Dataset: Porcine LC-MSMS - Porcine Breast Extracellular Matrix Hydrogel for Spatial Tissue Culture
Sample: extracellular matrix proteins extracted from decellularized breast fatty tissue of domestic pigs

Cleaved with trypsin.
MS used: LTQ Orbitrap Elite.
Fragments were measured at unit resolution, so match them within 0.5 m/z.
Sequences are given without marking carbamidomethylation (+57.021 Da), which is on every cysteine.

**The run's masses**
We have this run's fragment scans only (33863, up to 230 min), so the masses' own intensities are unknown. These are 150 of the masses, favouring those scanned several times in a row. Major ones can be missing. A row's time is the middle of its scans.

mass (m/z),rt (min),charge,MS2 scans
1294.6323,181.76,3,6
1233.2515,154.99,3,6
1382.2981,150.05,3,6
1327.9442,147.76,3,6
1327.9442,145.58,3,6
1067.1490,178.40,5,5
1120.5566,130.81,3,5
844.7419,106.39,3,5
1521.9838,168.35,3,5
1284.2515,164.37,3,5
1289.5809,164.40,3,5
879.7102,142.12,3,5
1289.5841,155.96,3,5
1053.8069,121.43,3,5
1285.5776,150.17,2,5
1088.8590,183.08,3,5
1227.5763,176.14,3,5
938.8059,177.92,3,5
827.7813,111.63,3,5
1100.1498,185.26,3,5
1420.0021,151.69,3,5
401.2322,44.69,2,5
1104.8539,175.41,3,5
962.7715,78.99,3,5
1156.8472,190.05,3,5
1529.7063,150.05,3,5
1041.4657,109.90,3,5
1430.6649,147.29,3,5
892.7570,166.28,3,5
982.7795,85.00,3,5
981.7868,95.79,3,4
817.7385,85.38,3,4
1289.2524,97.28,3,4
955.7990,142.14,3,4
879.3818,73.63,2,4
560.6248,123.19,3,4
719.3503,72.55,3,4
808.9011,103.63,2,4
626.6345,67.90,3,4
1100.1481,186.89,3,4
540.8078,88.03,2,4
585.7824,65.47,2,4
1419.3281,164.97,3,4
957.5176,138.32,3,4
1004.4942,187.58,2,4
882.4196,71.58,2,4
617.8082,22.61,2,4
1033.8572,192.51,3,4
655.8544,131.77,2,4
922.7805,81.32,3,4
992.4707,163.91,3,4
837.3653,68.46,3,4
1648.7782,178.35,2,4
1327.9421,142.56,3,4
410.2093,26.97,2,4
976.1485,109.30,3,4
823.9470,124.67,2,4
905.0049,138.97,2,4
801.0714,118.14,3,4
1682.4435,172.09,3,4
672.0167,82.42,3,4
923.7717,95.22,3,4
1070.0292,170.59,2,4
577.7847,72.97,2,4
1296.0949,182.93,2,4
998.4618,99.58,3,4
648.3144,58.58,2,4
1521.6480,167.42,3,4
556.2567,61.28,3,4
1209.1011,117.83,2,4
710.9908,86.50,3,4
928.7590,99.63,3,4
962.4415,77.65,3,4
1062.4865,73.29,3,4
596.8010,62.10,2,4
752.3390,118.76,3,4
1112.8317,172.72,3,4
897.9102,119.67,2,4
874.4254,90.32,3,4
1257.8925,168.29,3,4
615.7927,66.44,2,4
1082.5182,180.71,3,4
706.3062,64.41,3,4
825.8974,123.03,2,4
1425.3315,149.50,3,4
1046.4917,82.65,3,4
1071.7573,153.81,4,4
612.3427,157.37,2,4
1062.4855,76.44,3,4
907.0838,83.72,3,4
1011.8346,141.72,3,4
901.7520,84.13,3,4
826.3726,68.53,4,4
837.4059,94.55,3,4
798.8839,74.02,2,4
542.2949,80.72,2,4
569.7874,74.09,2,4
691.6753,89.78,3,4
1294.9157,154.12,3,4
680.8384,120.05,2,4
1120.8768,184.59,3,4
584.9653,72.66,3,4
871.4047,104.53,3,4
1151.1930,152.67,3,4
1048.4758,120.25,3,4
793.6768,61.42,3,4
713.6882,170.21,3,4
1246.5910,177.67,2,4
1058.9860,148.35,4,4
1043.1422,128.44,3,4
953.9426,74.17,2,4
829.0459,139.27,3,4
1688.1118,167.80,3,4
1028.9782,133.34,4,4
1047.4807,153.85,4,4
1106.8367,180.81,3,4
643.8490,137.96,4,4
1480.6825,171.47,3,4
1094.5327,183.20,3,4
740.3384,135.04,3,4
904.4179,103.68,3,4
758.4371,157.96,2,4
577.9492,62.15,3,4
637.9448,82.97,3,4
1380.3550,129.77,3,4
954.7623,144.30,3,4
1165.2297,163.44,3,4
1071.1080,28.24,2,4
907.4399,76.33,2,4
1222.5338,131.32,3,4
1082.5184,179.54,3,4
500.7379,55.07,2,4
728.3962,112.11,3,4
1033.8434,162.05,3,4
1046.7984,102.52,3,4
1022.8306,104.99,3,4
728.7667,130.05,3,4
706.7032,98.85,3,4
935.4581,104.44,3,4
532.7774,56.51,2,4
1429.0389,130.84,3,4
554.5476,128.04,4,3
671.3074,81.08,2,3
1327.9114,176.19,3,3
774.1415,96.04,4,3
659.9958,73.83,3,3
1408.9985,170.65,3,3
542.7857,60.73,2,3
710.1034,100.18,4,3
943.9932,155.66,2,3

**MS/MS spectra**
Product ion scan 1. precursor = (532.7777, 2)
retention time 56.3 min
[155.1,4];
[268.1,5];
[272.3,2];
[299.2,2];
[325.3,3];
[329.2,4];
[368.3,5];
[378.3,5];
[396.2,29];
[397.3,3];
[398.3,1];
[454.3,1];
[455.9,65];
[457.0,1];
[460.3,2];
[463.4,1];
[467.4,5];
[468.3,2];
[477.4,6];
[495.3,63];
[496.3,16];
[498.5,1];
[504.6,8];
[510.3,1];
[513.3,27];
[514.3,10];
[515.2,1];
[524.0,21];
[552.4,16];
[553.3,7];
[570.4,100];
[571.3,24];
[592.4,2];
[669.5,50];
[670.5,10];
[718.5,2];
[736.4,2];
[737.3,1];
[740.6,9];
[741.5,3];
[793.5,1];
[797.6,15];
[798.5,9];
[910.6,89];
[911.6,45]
Matched peaks: 272.3 y2, 329.2 y3, 513.3 y5, 570.4 y6, 669.5 y7, 740.6 y8, 797.6 y9, 910.6 y10, 455.9 y10++, 155.1 b2, 268.1 b3, 325.3 b4, 396.2 b5, 495.3 b6, 552.4 b7, 736.4 b9, 793.5 b10, 378.3 b5-H2O, 477.4 b6-H2O, 718.5 b9-H2O, 368.3 a5, 467.4 a6, 524.0 p-H2O++, 397.3 b5 13C, 514.3 y5 13C, 571.3 y6 13C, 670.5 y7 13C, 737.3 b9 13C, 741.5 y8 13C, 798.5 y9 13C, 911.6 y10 13C
Candidates, best first: {"GPP[+15.9949]GAVGPSGPR": 0.90}
Protein: Collagen type III alpha 1 chain (COL3A1, A0A8D2BLC3)

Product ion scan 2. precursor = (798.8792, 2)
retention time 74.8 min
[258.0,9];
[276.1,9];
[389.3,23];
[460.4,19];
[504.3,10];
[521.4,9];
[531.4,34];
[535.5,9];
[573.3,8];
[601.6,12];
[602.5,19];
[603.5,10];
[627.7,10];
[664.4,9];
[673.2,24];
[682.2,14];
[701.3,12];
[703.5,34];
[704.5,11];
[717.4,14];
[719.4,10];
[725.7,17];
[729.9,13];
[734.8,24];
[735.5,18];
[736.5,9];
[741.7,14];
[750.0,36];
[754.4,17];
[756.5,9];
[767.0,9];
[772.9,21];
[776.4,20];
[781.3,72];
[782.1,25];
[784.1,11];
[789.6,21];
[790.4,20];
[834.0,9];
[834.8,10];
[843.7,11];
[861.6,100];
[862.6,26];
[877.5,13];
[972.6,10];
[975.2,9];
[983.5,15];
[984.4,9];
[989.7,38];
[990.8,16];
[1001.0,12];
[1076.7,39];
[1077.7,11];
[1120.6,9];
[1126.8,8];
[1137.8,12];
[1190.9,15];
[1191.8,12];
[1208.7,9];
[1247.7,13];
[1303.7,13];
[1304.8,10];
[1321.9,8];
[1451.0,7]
Matched peaks: 460.4 y4, 531.4 y5, 602.5 y6, 703.5 y7, 861.6 y9, 989.7 y10, 1076.7 y11, 1247.7 y13, 682.2 y14++, 725.7 y15++, 521.4 b5, 1208.7 b13, 1451.0 b15, 972.6 y10-NH3, 504.3 b5-NH3, 719.4 b7-NH3, 776.4 b8-NH3, 877.5 b9-NH3, 1120.6 b12-NH3, 1303.7 b14-H2O, 389.3 b4-H2O or y3, 603.5 y6 13C, 704.5 y7 13C, 862.6 y9 13C, 990.8 y10 13C, 1077.7 y11 13C, 1304.8 b14-H2O 13C
Candidates, best first: {"FSDGNSQGTTAAAIEK": 0.99}
Protein: Collagen alpha-1(VI) chain (LOC100623720, A0A8D1S3E5)

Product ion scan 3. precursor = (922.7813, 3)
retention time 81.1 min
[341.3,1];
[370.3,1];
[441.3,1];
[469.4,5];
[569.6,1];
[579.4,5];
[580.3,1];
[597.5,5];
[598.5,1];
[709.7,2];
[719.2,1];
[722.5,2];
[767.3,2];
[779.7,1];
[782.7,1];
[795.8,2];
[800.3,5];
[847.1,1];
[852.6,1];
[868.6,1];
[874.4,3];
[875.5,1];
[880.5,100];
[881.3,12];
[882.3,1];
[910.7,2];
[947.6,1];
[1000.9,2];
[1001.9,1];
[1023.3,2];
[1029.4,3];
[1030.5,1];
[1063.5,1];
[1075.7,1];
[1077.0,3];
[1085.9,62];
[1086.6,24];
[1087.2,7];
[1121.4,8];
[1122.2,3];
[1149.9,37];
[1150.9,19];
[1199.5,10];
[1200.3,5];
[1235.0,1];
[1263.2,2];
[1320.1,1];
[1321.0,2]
Matched peaks: 722.5 y8, 1000.9 y23++, 1029.4 y24++, 1085.9 y25++, 1121.4 y26++, 1149.9 y27++, 1199.5 y28++, 880.5 y31+++, 469.4 b6, 597.5 b8, 579.4 b8-H2O, 580.3 b8-H2O 13C, 598.5 b8 13C
Candidates, best first: {"GAP[+15.9949]GAVGAP[+15.9949]GPAGANGDRGEAGPAGPAGPAGPR": 0.85, "something else": 0.15}
Protein: Alpha2 chain of type I collagen (COL1A2, A0A1S7J1Y9)

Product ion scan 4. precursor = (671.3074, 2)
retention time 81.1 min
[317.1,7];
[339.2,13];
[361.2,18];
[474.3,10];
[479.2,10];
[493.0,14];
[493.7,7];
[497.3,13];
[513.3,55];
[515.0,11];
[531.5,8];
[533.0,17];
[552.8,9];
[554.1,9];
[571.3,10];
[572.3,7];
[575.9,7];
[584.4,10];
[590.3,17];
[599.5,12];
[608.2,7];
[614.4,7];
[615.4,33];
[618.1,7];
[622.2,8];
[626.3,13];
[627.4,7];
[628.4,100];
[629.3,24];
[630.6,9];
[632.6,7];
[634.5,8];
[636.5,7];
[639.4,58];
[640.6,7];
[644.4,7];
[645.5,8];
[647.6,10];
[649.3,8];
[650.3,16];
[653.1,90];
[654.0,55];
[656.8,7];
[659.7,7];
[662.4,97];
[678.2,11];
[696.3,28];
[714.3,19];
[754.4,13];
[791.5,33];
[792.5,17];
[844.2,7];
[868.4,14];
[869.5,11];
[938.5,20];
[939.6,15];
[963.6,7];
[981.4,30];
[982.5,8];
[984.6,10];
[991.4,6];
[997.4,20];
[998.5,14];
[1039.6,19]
Matched peaks: 361.2 y3, 474.3 y4, 628.4 y6, 791.5 y7, 938.5 y8, 1039.6 y9, 599.5 y11++, 714.3 b7, 868.4 b9, 981.4 b10, 513.3 y5-H2O, 696.3 b7-H2O, 662.4 p-H2O++, 629.3 y6 13C, 792.5 y7 13C, 939.6 y8 13C, 982.5 b10 13C
Candidates, best first: {"SGGTTM[+15.9949]YPGIADR": 0.99}
Protein: Actin, alpha skeletal muscle (ACTA1, P68137) (or a close relative)

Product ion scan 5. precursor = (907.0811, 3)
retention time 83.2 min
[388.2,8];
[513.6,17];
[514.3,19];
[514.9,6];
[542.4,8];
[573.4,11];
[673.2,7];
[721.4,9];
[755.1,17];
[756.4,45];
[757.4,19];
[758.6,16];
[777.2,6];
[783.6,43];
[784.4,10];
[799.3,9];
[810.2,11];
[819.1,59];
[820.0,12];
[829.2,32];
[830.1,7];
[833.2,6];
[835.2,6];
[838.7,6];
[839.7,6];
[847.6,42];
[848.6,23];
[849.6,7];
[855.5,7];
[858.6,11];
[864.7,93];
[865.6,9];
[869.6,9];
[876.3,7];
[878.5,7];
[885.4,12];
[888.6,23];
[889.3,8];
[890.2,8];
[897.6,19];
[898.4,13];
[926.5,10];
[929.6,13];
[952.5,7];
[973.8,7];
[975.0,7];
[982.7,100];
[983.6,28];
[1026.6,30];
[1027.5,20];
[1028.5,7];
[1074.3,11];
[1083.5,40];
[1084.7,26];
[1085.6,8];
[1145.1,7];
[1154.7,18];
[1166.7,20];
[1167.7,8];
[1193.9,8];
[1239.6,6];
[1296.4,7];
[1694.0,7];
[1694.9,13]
Matched peaks: 388.2 y4, 573.4 y6, 929.6 y10, 1026.6 y11, 1083.5 y12, 1154.7 y13, 897.6 y20++, 982.7 y22++, 1239.6 y27++, 1296.4 y28++, 864.7 y28+++, 756.4 b8, 869.6 b9, 926.5 b10, 783.6 b17++, 819.1 b18++, 1694.0 b19, 847.6 b19++, 952.5 b21++, 1074.3 b24++, 1166.7 b26++, 755.1 y17-H2O++, 810.2 b18-H2O++, 838.7 b19-H2O++, 888.6 y20-H2O++ or y29+++, 757.4 b8 13C, 1027.5 y11 13C, 1084.7 y12 13C
Candidates, best first: {"GAP[+15.9949]GDRGEP[+15.9949]GPP[+15.9949]GPAGFAGPP[+15.9949]GADGQP[+15.9949]GAK": 0.35, "something else": 0.65}
Protein: Alpha1 chain of type I collagen (COL1A1, A0A1S7J210), if the peptide is right

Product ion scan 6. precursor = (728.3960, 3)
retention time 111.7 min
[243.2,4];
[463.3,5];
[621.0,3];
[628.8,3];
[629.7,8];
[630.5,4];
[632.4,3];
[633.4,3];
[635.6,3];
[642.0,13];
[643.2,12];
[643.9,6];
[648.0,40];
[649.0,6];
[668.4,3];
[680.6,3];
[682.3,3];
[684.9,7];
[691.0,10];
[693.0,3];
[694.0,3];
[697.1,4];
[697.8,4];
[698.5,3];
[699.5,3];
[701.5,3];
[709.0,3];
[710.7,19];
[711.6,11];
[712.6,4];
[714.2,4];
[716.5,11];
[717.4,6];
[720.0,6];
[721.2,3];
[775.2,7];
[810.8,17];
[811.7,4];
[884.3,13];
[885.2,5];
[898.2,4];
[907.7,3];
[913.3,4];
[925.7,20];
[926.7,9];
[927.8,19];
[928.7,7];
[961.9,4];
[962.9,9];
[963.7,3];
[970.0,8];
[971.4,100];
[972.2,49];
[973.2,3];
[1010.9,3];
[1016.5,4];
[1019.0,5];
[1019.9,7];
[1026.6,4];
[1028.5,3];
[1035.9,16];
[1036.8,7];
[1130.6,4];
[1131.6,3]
Matched peaks: 699.5 y6, 925.7 y8, 642.0 y11++, 710.7 y12++, 775.2 y13++, 810.8 y14++, 884.3 y15++, 927.8 y16++, 971.4 y17++, 648.0 y17+++, 1035.9 y18++, 691.0 y18+++, 243.2 b2, 1130.6 b10, 629.7 b11++, 1019.0 b18++, 926.7 y8 13C, 1131.6 b10 13C
Candidates, best first: {"IESSFAEHQTKPEILNLVK": 0.99}
Protein: Collagen alpha-3(VI) chain (COL6A3, A0A8D1N6W3)

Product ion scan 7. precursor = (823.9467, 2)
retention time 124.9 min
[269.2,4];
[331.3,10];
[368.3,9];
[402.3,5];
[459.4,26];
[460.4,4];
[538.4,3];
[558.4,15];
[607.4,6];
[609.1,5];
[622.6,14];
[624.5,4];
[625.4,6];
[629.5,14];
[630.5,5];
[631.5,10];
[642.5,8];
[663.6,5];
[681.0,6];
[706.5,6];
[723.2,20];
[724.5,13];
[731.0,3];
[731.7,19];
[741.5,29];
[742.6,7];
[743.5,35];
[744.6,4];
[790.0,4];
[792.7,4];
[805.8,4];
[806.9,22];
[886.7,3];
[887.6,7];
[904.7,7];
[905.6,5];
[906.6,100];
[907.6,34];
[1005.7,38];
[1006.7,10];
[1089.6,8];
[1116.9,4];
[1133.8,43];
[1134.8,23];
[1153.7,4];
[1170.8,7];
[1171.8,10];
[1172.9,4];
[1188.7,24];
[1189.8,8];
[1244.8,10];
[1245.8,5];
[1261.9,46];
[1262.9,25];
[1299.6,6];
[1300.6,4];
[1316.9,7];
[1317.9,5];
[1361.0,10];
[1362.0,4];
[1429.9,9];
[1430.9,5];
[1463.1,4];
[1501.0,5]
Matched peaks: 331.3 y3, 402.3 y4, 459.4 y5, 558.4 y6, 629.5 y7, 743.5 y8, 906.6 y9, 1005.7 y10, 1133.8 y11, 1261.9 y12, 631.5 y12++, 1361.0 y13, 681.0 y13++, 731.7 y14++, 642.5 b6, 741.5 b7, 904.7 b8, 1089.6 b10, 1188.7 b11, 1245.8 b12, 1316.9 b13, 1429.9 b14, 1501.0 b15, 1244.8 y12-NH3, 269.2 b3-H2O, 368.3 b4-H2O, 624.5 b6-H2O, 625.4 b6-NH3, 724.5 b7-NH3, 887.6 b8-NH3, 1170.8 b11-H2O, 1171.8 b11-NH3, 460.4 y5 13C, 630.5 y7 13C, 742.6 b7 13C, 744.6 y8 13C, 905.6 b8 13C, 907.6 y9 13C, 1006.7 y10 13C, 1134.8 y11 13C, 1172.9 b11-NH3 13C, 1189.8 b11 13C, 1262.9 y12 13C, 1317.9 b13 13C, 1362.0 y13 13C, 1430.9 b14 13C
Candidates, best first: {"GQTVQQVYNAVGALAK": 0.99}
Protein: Myosin-1 (MYH1, Q9TV61) (or a close relative)

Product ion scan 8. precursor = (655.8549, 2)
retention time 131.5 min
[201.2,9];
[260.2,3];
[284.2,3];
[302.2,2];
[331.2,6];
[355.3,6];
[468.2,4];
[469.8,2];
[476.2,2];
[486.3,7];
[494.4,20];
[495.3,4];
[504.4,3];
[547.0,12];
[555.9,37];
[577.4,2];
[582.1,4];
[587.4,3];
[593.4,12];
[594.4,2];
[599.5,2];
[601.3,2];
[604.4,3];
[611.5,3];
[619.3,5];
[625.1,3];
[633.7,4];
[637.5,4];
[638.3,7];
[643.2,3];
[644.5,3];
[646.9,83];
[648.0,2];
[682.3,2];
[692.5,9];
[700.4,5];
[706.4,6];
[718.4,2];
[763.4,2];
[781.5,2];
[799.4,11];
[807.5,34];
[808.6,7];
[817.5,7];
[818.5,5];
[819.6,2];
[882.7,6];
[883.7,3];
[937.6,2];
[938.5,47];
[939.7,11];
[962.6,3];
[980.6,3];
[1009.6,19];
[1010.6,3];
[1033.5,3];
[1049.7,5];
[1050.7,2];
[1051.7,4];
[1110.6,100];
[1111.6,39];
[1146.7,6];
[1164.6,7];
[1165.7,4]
Matched peaks: 260.2 y2, 331.2 y3, 494.4 y4, 593.4 y5, 692.5 y6, 807.5 y7, 938.5 y8, 1009.6 y9, 1110.6 y10, 555.9 y10++, 201.2 b2, 302.2 b3, 504.4 b5, 619.3 b6, 718.4 b7, 817.5 b8, 980.6 b9, 1051.7 b10, 1164.6 b11, 547.0 y10-H2O++, 284.2 b3-H2O, 355.3 b4-H2O, 486.3 b5-H2O, 601.3 b6-H2O, 700.4 b7-H2O, 799.4 b8-H2O, 1033.5 b10-H2O, 1146.7 b11-H2O, 646.9 p-H2O++, 495.3 y4 13C, 594.4 y5 13C, 808.6 y7 13C, 939.7 y8 13C, 1010.6 y9 13C, 1111.6 y10 13C, 1165.7 b11 13C
Candidates, best first: {"TVTAMDVVYALK": 0.99}
Protein: Histone H4 (P62802)

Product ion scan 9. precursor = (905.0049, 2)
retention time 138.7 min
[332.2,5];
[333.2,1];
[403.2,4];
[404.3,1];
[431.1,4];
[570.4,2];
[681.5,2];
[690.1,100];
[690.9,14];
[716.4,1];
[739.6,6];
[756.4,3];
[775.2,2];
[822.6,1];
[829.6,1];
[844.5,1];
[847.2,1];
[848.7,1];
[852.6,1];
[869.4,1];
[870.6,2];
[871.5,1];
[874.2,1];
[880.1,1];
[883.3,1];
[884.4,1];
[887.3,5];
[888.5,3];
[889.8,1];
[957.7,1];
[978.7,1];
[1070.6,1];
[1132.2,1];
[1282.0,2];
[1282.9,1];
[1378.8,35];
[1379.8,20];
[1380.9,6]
Matched peaks: 1378.8 y12, 690.1 y12++, 775.2 y14++, 332.2 b3, 403.2 a4, 1379.8 y12 13C
Candidates, best first: {"LFAVPPNLQLNEQGLR": 0.99}
Protein: Collagen alpha-2(VI) chain (A0A480W6C8)

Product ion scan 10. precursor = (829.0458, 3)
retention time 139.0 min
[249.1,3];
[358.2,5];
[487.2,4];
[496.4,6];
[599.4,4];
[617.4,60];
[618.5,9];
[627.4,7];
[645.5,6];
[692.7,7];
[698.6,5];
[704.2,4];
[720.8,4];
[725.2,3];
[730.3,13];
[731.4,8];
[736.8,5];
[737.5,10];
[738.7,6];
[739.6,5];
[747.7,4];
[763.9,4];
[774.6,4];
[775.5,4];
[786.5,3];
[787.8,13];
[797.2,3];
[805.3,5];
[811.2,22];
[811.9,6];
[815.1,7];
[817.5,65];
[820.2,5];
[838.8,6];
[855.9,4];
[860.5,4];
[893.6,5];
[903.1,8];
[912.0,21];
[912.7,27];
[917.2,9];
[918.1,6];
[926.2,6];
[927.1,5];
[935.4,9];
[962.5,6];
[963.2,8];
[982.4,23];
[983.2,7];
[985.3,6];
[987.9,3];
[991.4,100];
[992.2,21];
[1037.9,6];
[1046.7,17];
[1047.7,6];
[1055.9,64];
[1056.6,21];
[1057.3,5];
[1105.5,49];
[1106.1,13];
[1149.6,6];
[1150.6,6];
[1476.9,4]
Matched peaks: 617.4 y5, 730.3 y6, 991.4 y8, 496.4 y8++, 787.8 y13++, 912.0 y15++, 962.5 y16++, 1055.9 y18++, 747.7 b13++, 935.4 b16++, 903.1 y15-H2O++, 358.2 b3-H2O, 487.2 b4-H2O, 249.1 a2, 982.4 y17-NH3++ or y17-H2O++, 1046.7 y18-H2O++ or y18-NH3++, 1105.5 b19++ or y19++, 618.5 y5 13C, 992.2 y8 13C
Candidates, best first: {"EFVEGTFTFHADLCTLPEDEK": 0.99}
Protein: Albumin (ALB, P08835)

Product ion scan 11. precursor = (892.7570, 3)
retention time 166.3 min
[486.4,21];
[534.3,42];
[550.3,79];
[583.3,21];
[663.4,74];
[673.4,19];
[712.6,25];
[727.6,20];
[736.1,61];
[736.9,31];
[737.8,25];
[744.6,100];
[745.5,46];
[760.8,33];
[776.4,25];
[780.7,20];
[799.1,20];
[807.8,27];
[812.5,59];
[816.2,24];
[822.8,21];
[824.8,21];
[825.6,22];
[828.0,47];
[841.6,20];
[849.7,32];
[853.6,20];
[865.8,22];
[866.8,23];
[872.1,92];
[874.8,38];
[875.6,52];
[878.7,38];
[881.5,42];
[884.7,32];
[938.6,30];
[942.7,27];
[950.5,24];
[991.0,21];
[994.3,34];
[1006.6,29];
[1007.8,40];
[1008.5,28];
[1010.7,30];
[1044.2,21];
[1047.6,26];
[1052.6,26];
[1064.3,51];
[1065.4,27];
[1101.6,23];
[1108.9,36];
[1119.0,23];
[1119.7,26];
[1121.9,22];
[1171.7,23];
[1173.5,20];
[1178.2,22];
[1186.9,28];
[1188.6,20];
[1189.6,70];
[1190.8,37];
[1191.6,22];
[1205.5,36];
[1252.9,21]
Matched peaks: 550.3 y4, 663.4 y5, 776.4 y6, 1006.6 y8, 1119.7 y9, 744.6 y13++, 1108.9 y20++, 673.4 b7, 1047.6 b10, 1189.6 b12, 1007.8 b20++, 1064.3 b21++, 1178.2 b23++, 1101.6 y9-H2O or b11-NH3, 1190.8 b12 13C
Candidates, best first: {"STGDVNVEMNAAPGVDLTELLNNM[+15.9949]R": 0.90}
Protein: Keratin, type I cytoskeletal 10 (KRT10, I3LDS3) (or a close relative)

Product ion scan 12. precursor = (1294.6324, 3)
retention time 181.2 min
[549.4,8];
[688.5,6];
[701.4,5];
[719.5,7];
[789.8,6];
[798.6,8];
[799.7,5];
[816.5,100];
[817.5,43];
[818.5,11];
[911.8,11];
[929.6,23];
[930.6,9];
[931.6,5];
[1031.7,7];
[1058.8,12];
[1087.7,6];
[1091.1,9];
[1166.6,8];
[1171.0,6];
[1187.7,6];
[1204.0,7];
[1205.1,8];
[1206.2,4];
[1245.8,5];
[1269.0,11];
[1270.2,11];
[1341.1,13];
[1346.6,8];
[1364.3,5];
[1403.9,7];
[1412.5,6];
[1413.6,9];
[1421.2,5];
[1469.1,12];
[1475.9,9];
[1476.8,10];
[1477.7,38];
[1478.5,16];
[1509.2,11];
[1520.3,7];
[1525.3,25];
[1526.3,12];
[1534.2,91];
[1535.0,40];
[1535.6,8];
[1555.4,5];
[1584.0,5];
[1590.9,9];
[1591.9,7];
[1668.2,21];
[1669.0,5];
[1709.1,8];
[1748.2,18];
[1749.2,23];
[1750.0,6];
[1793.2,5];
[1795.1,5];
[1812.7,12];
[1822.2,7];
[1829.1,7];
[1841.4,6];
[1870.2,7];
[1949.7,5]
Matched peaks: 549.4 y5, 719.5 y7, 816.5 y8, 929.6 y9, 1058.8 y10, 1346.6 y12, 1475.9 y13, 1590.9 y14, 1187.7 y21++, 1709.1 b16, 1822.2 b17, 911.8 b17++, 1269.0 b23++, 1477.7 b26++, 1534.2 b27++, 798.6 y8-H2O, 1403.9 b25-H2O++, 1341.1 y24-H2O++ or y24-NH3++, 817.5 y8 13C, 930.6 y9 13C
Candidates, best first: {"ILCPGGEGFRPNPITVILEDIDECQELPGLCQGGK": 0.90}
Protein: Fibrillin-1 (FBN1, Q9TV36)

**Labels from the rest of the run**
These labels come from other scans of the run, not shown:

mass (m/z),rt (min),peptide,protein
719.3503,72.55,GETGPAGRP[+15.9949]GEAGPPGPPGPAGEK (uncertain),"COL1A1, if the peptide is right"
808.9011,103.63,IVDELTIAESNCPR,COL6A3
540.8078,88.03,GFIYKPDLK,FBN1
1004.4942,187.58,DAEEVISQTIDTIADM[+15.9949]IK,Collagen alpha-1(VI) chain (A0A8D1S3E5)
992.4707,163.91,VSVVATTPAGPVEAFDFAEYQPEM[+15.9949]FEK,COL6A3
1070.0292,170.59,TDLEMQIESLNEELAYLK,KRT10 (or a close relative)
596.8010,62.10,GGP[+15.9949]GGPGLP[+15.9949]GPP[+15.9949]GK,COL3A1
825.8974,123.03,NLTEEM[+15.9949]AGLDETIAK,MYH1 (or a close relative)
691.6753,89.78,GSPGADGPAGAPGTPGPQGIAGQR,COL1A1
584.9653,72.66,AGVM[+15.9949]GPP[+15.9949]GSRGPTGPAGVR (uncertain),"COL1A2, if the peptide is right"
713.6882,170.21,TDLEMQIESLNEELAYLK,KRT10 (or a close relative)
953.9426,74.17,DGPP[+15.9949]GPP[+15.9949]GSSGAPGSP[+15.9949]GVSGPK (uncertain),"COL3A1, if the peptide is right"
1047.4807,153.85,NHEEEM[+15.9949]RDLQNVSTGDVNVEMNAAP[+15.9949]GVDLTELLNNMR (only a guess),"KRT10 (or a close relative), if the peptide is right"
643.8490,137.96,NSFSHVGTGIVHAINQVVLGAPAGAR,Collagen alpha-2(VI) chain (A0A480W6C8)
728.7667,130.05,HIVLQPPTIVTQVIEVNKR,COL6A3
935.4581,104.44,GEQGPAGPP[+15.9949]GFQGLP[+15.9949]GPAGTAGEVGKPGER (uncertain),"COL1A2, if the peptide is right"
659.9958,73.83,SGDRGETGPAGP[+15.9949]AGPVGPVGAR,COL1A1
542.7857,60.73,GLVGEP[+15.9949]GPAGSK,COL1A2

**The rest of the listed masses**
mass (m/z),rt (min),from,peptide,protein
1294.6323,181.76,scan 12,ILCPGGEGFRPNPITVILEDIDECQELPGLCQGGK,FBN1
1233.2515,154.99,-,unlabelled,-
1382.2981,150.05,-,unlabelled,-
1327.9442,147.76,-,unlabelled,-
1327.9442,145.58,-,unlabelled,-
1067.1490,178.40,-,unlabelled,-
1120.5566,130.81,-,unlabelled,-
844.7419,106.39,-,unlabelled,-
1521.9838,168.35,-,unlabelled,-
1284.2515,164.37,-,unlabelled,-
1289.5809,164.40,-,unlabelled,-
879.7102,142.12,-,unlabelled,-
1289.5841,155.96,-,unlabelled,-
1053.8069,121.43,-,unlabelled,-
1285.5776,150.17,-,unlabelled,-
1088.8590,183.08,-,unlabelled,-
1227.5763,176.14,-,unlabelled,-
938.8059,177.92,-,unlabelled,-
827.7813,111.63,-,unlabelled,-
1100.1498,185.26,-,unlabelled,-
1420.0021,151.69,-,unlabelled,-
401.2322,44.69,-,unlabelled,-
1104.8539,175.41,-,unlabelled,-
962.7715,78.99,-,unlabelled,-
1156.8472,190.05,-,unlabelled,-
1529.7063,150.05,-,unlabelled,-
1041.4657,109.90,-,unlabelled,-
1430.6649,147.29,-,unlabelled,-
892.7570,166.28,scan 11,STGDVNVEMNAAPGVDLTELLNNM[+15.9949]R,KRT10 (or a close relative)
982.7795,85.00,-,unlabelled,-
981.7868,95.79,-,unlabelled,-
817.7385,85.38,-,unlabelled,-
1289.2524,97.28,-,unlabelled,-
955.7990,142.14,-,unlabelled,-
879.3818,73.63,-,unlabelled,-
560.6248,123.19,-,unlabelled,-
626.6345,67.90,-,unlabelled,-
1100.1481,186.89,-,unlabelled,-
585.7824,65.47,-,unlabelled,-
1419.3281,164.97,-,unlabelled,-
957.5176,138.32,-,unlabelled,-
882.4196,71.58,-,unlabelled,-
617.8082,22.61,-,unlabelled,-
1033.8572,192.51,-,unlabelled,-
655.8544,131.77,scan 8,TVTAMDVVYALK,Histone H4 (P62802)
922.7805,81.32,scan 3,GAP[+15.9949]GAVGAP[+15.9949]GPAGANGDRGEAGPAGPAGPAGPR,COL1A2
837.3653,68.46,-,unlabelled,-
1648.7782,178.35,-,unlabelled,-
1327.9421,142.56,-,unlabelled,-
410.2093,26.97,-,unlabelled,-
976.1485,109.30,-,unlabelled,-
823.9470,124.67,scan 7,GQTVQQVYNAVGALAK,MYH1 (or a close relative)
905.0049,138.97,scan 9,LFAVPPNLQLNEQGLR,Collagen alpha-2(VI) chain (A0A480W6C8)
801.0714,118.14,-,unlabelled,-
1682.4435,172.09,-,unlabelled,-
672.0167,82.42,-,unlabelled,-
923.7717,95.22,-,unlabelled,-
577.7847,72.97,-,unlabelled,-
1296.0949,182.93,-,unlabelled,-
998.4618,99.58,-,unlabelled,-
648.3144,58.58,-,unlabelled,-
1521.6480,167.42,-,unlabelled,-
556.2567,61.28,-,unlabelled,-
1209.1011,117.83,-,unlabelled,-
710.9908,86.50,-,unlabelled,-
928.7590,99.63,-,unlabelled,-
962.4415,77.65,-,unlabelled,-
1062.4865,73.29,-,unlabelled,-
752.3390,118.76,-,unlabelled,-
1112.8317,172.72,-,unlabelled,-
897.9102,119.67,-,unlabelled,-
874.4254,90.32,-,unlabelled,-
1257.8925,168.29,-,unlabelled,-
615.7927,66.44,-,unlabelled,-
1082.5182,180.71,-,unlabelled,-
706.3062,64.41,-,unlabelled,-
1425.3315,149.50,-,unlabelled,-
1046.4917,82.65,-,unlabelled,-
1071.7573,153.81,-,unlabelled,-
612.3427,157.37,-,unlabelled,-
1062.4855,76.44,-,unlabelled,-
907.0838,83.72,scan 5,GAP[+15.9949]GDRGEP[+15.9949]GPP[+15.9949]GPAGFAGPP[+15.9949]GADGQP[+15.9949]GAK (only a guess),"COL1A1, if the peptide is right"
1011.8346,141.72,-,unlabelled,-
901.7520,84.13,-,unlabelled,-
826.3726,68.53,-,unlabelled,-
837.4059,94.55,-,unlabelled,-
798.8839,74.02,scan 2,FSDGNSQGTTAAAIEK,Collagen alpha-1(VI) chain (A0A8D1S3E5)
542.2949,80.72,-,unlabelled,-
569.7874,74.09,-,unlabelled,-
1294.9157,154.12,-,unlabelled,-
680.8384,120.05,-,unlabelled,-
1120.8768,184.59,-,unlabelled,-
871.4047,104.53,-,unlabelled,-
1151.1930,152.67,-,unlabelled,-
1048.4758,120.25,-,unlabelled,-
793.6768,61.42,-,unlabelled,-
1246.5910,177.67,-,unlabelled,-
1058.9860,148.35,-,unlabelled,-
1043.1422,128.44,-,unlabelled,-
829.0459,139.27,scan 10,EFVEGTFTFHADLCTLPEDEK,ALB
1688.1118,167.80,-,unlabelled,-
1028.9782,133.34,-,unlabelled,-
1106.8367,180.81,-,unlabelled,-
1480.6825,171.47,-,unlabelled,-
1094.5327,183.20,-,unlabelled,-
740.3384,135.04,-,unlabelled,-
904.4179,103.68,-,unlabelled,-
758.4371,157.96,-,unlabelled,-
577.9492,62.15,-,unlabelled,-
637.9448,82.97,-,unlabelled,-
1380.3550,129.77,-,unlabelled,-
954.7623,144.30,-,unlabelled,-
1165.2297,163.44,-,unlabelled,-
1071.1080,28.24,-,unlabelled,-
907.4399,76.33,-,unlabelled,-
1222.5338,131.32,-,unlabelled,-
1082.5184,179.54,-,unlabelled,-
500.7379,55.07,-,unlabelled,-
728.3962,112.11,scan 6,IESSFAEHQTKPEILNLVK,COL6A3
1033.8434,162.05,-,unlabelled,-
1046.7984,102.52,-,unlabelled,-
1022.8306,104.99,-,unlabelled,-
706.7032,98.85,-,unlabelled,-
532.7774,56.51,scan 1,GPP[+15.9949]GAVGPSGPR,COL3A1
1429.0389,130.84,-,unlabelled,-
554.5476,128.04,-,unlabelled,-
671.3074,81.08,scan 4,SGGTTM[+15.9949]YPGIADR,ACTA1 (or a close relative)
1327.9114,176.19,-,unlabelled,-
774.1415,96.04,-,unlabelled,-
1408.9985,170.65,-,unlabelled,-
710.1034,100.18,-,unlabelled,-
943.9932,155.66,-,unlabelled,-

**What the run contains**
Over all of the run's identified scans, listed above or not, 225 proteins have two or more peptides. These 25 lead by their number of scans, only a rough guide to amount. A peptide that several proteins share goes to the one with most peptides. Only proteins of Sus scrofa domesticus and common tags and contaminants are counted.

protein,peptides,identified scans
"Collagen alpha-3(VI) chain (COL6A3, A0A8D1N6W3)",230,506
"Alpha1 chain of type I collagen (COL1A1, A0A1S7J210)",78,486
"Alpha2 chain of type I collagen (COL1A2, A0A1S7J1Y9)",68,400
"Myosin-1 (MYH1, Q9TV61)",103,251
"Keratin, type I cytoskeletal 10 (KRT10, I3LDS3)",73,209
"Collagen type III alpha 1 chain (COL3A1, A0A8D2BLC3)",41,199
"Albumin (ALB, P08835)",58,194
"Collagen alpha-1(VI) chain (LOC100623720, A0A8D1S3E5)",68,175
"Keratin, type II cytoskeletal 1 (KRT1, A0A8D1UWX1)",52,152
"Keratin, type II cytoskeletal 5 (LOC110260665, A0A8D1UVX0)",34,124
Collagen alpha-2(VI) chain (A0A480W6C8),54,112
"Keratin, type I cytoskeletal 17 (LOC100737113, A0A8D1QFZ6)",40,111
"Vimentin (VIM, P02543)",46,107
"Actin, alpha skeletal muscle (ACTA1, P68137)",47,98
Collagen alpha-1(XIV) chain (A0A480NIR7),47,90
"Keratin, type II cytoskeletal 1 (KRT1, P04264, Homo sapiens), a common contaminant",31,64
"Keratin, type I cytoskeletal 10 (KRT10, P13645, Homo sapiens), a common contaminant",18,59
"Periostin (POSTN, A0A8D1DPX1)",32,58
"Fibrillin-1 (FBN1, Q9TV36)",32,56
"Annexin A2 (ANXA2, P19620)",27,50
"Keratin, type I cytoskeletal 9 (KRT9, P35527, Homo sapiens), a common contaminant",19,49
"Tubulin beta chain (TUBB, Q767L7)",24,48
Titin (A0A8D0P1X1),40,44
Histone H4 (P62802),8,41
Alpha-actinin-3 (A0A8D1LFW0),24,37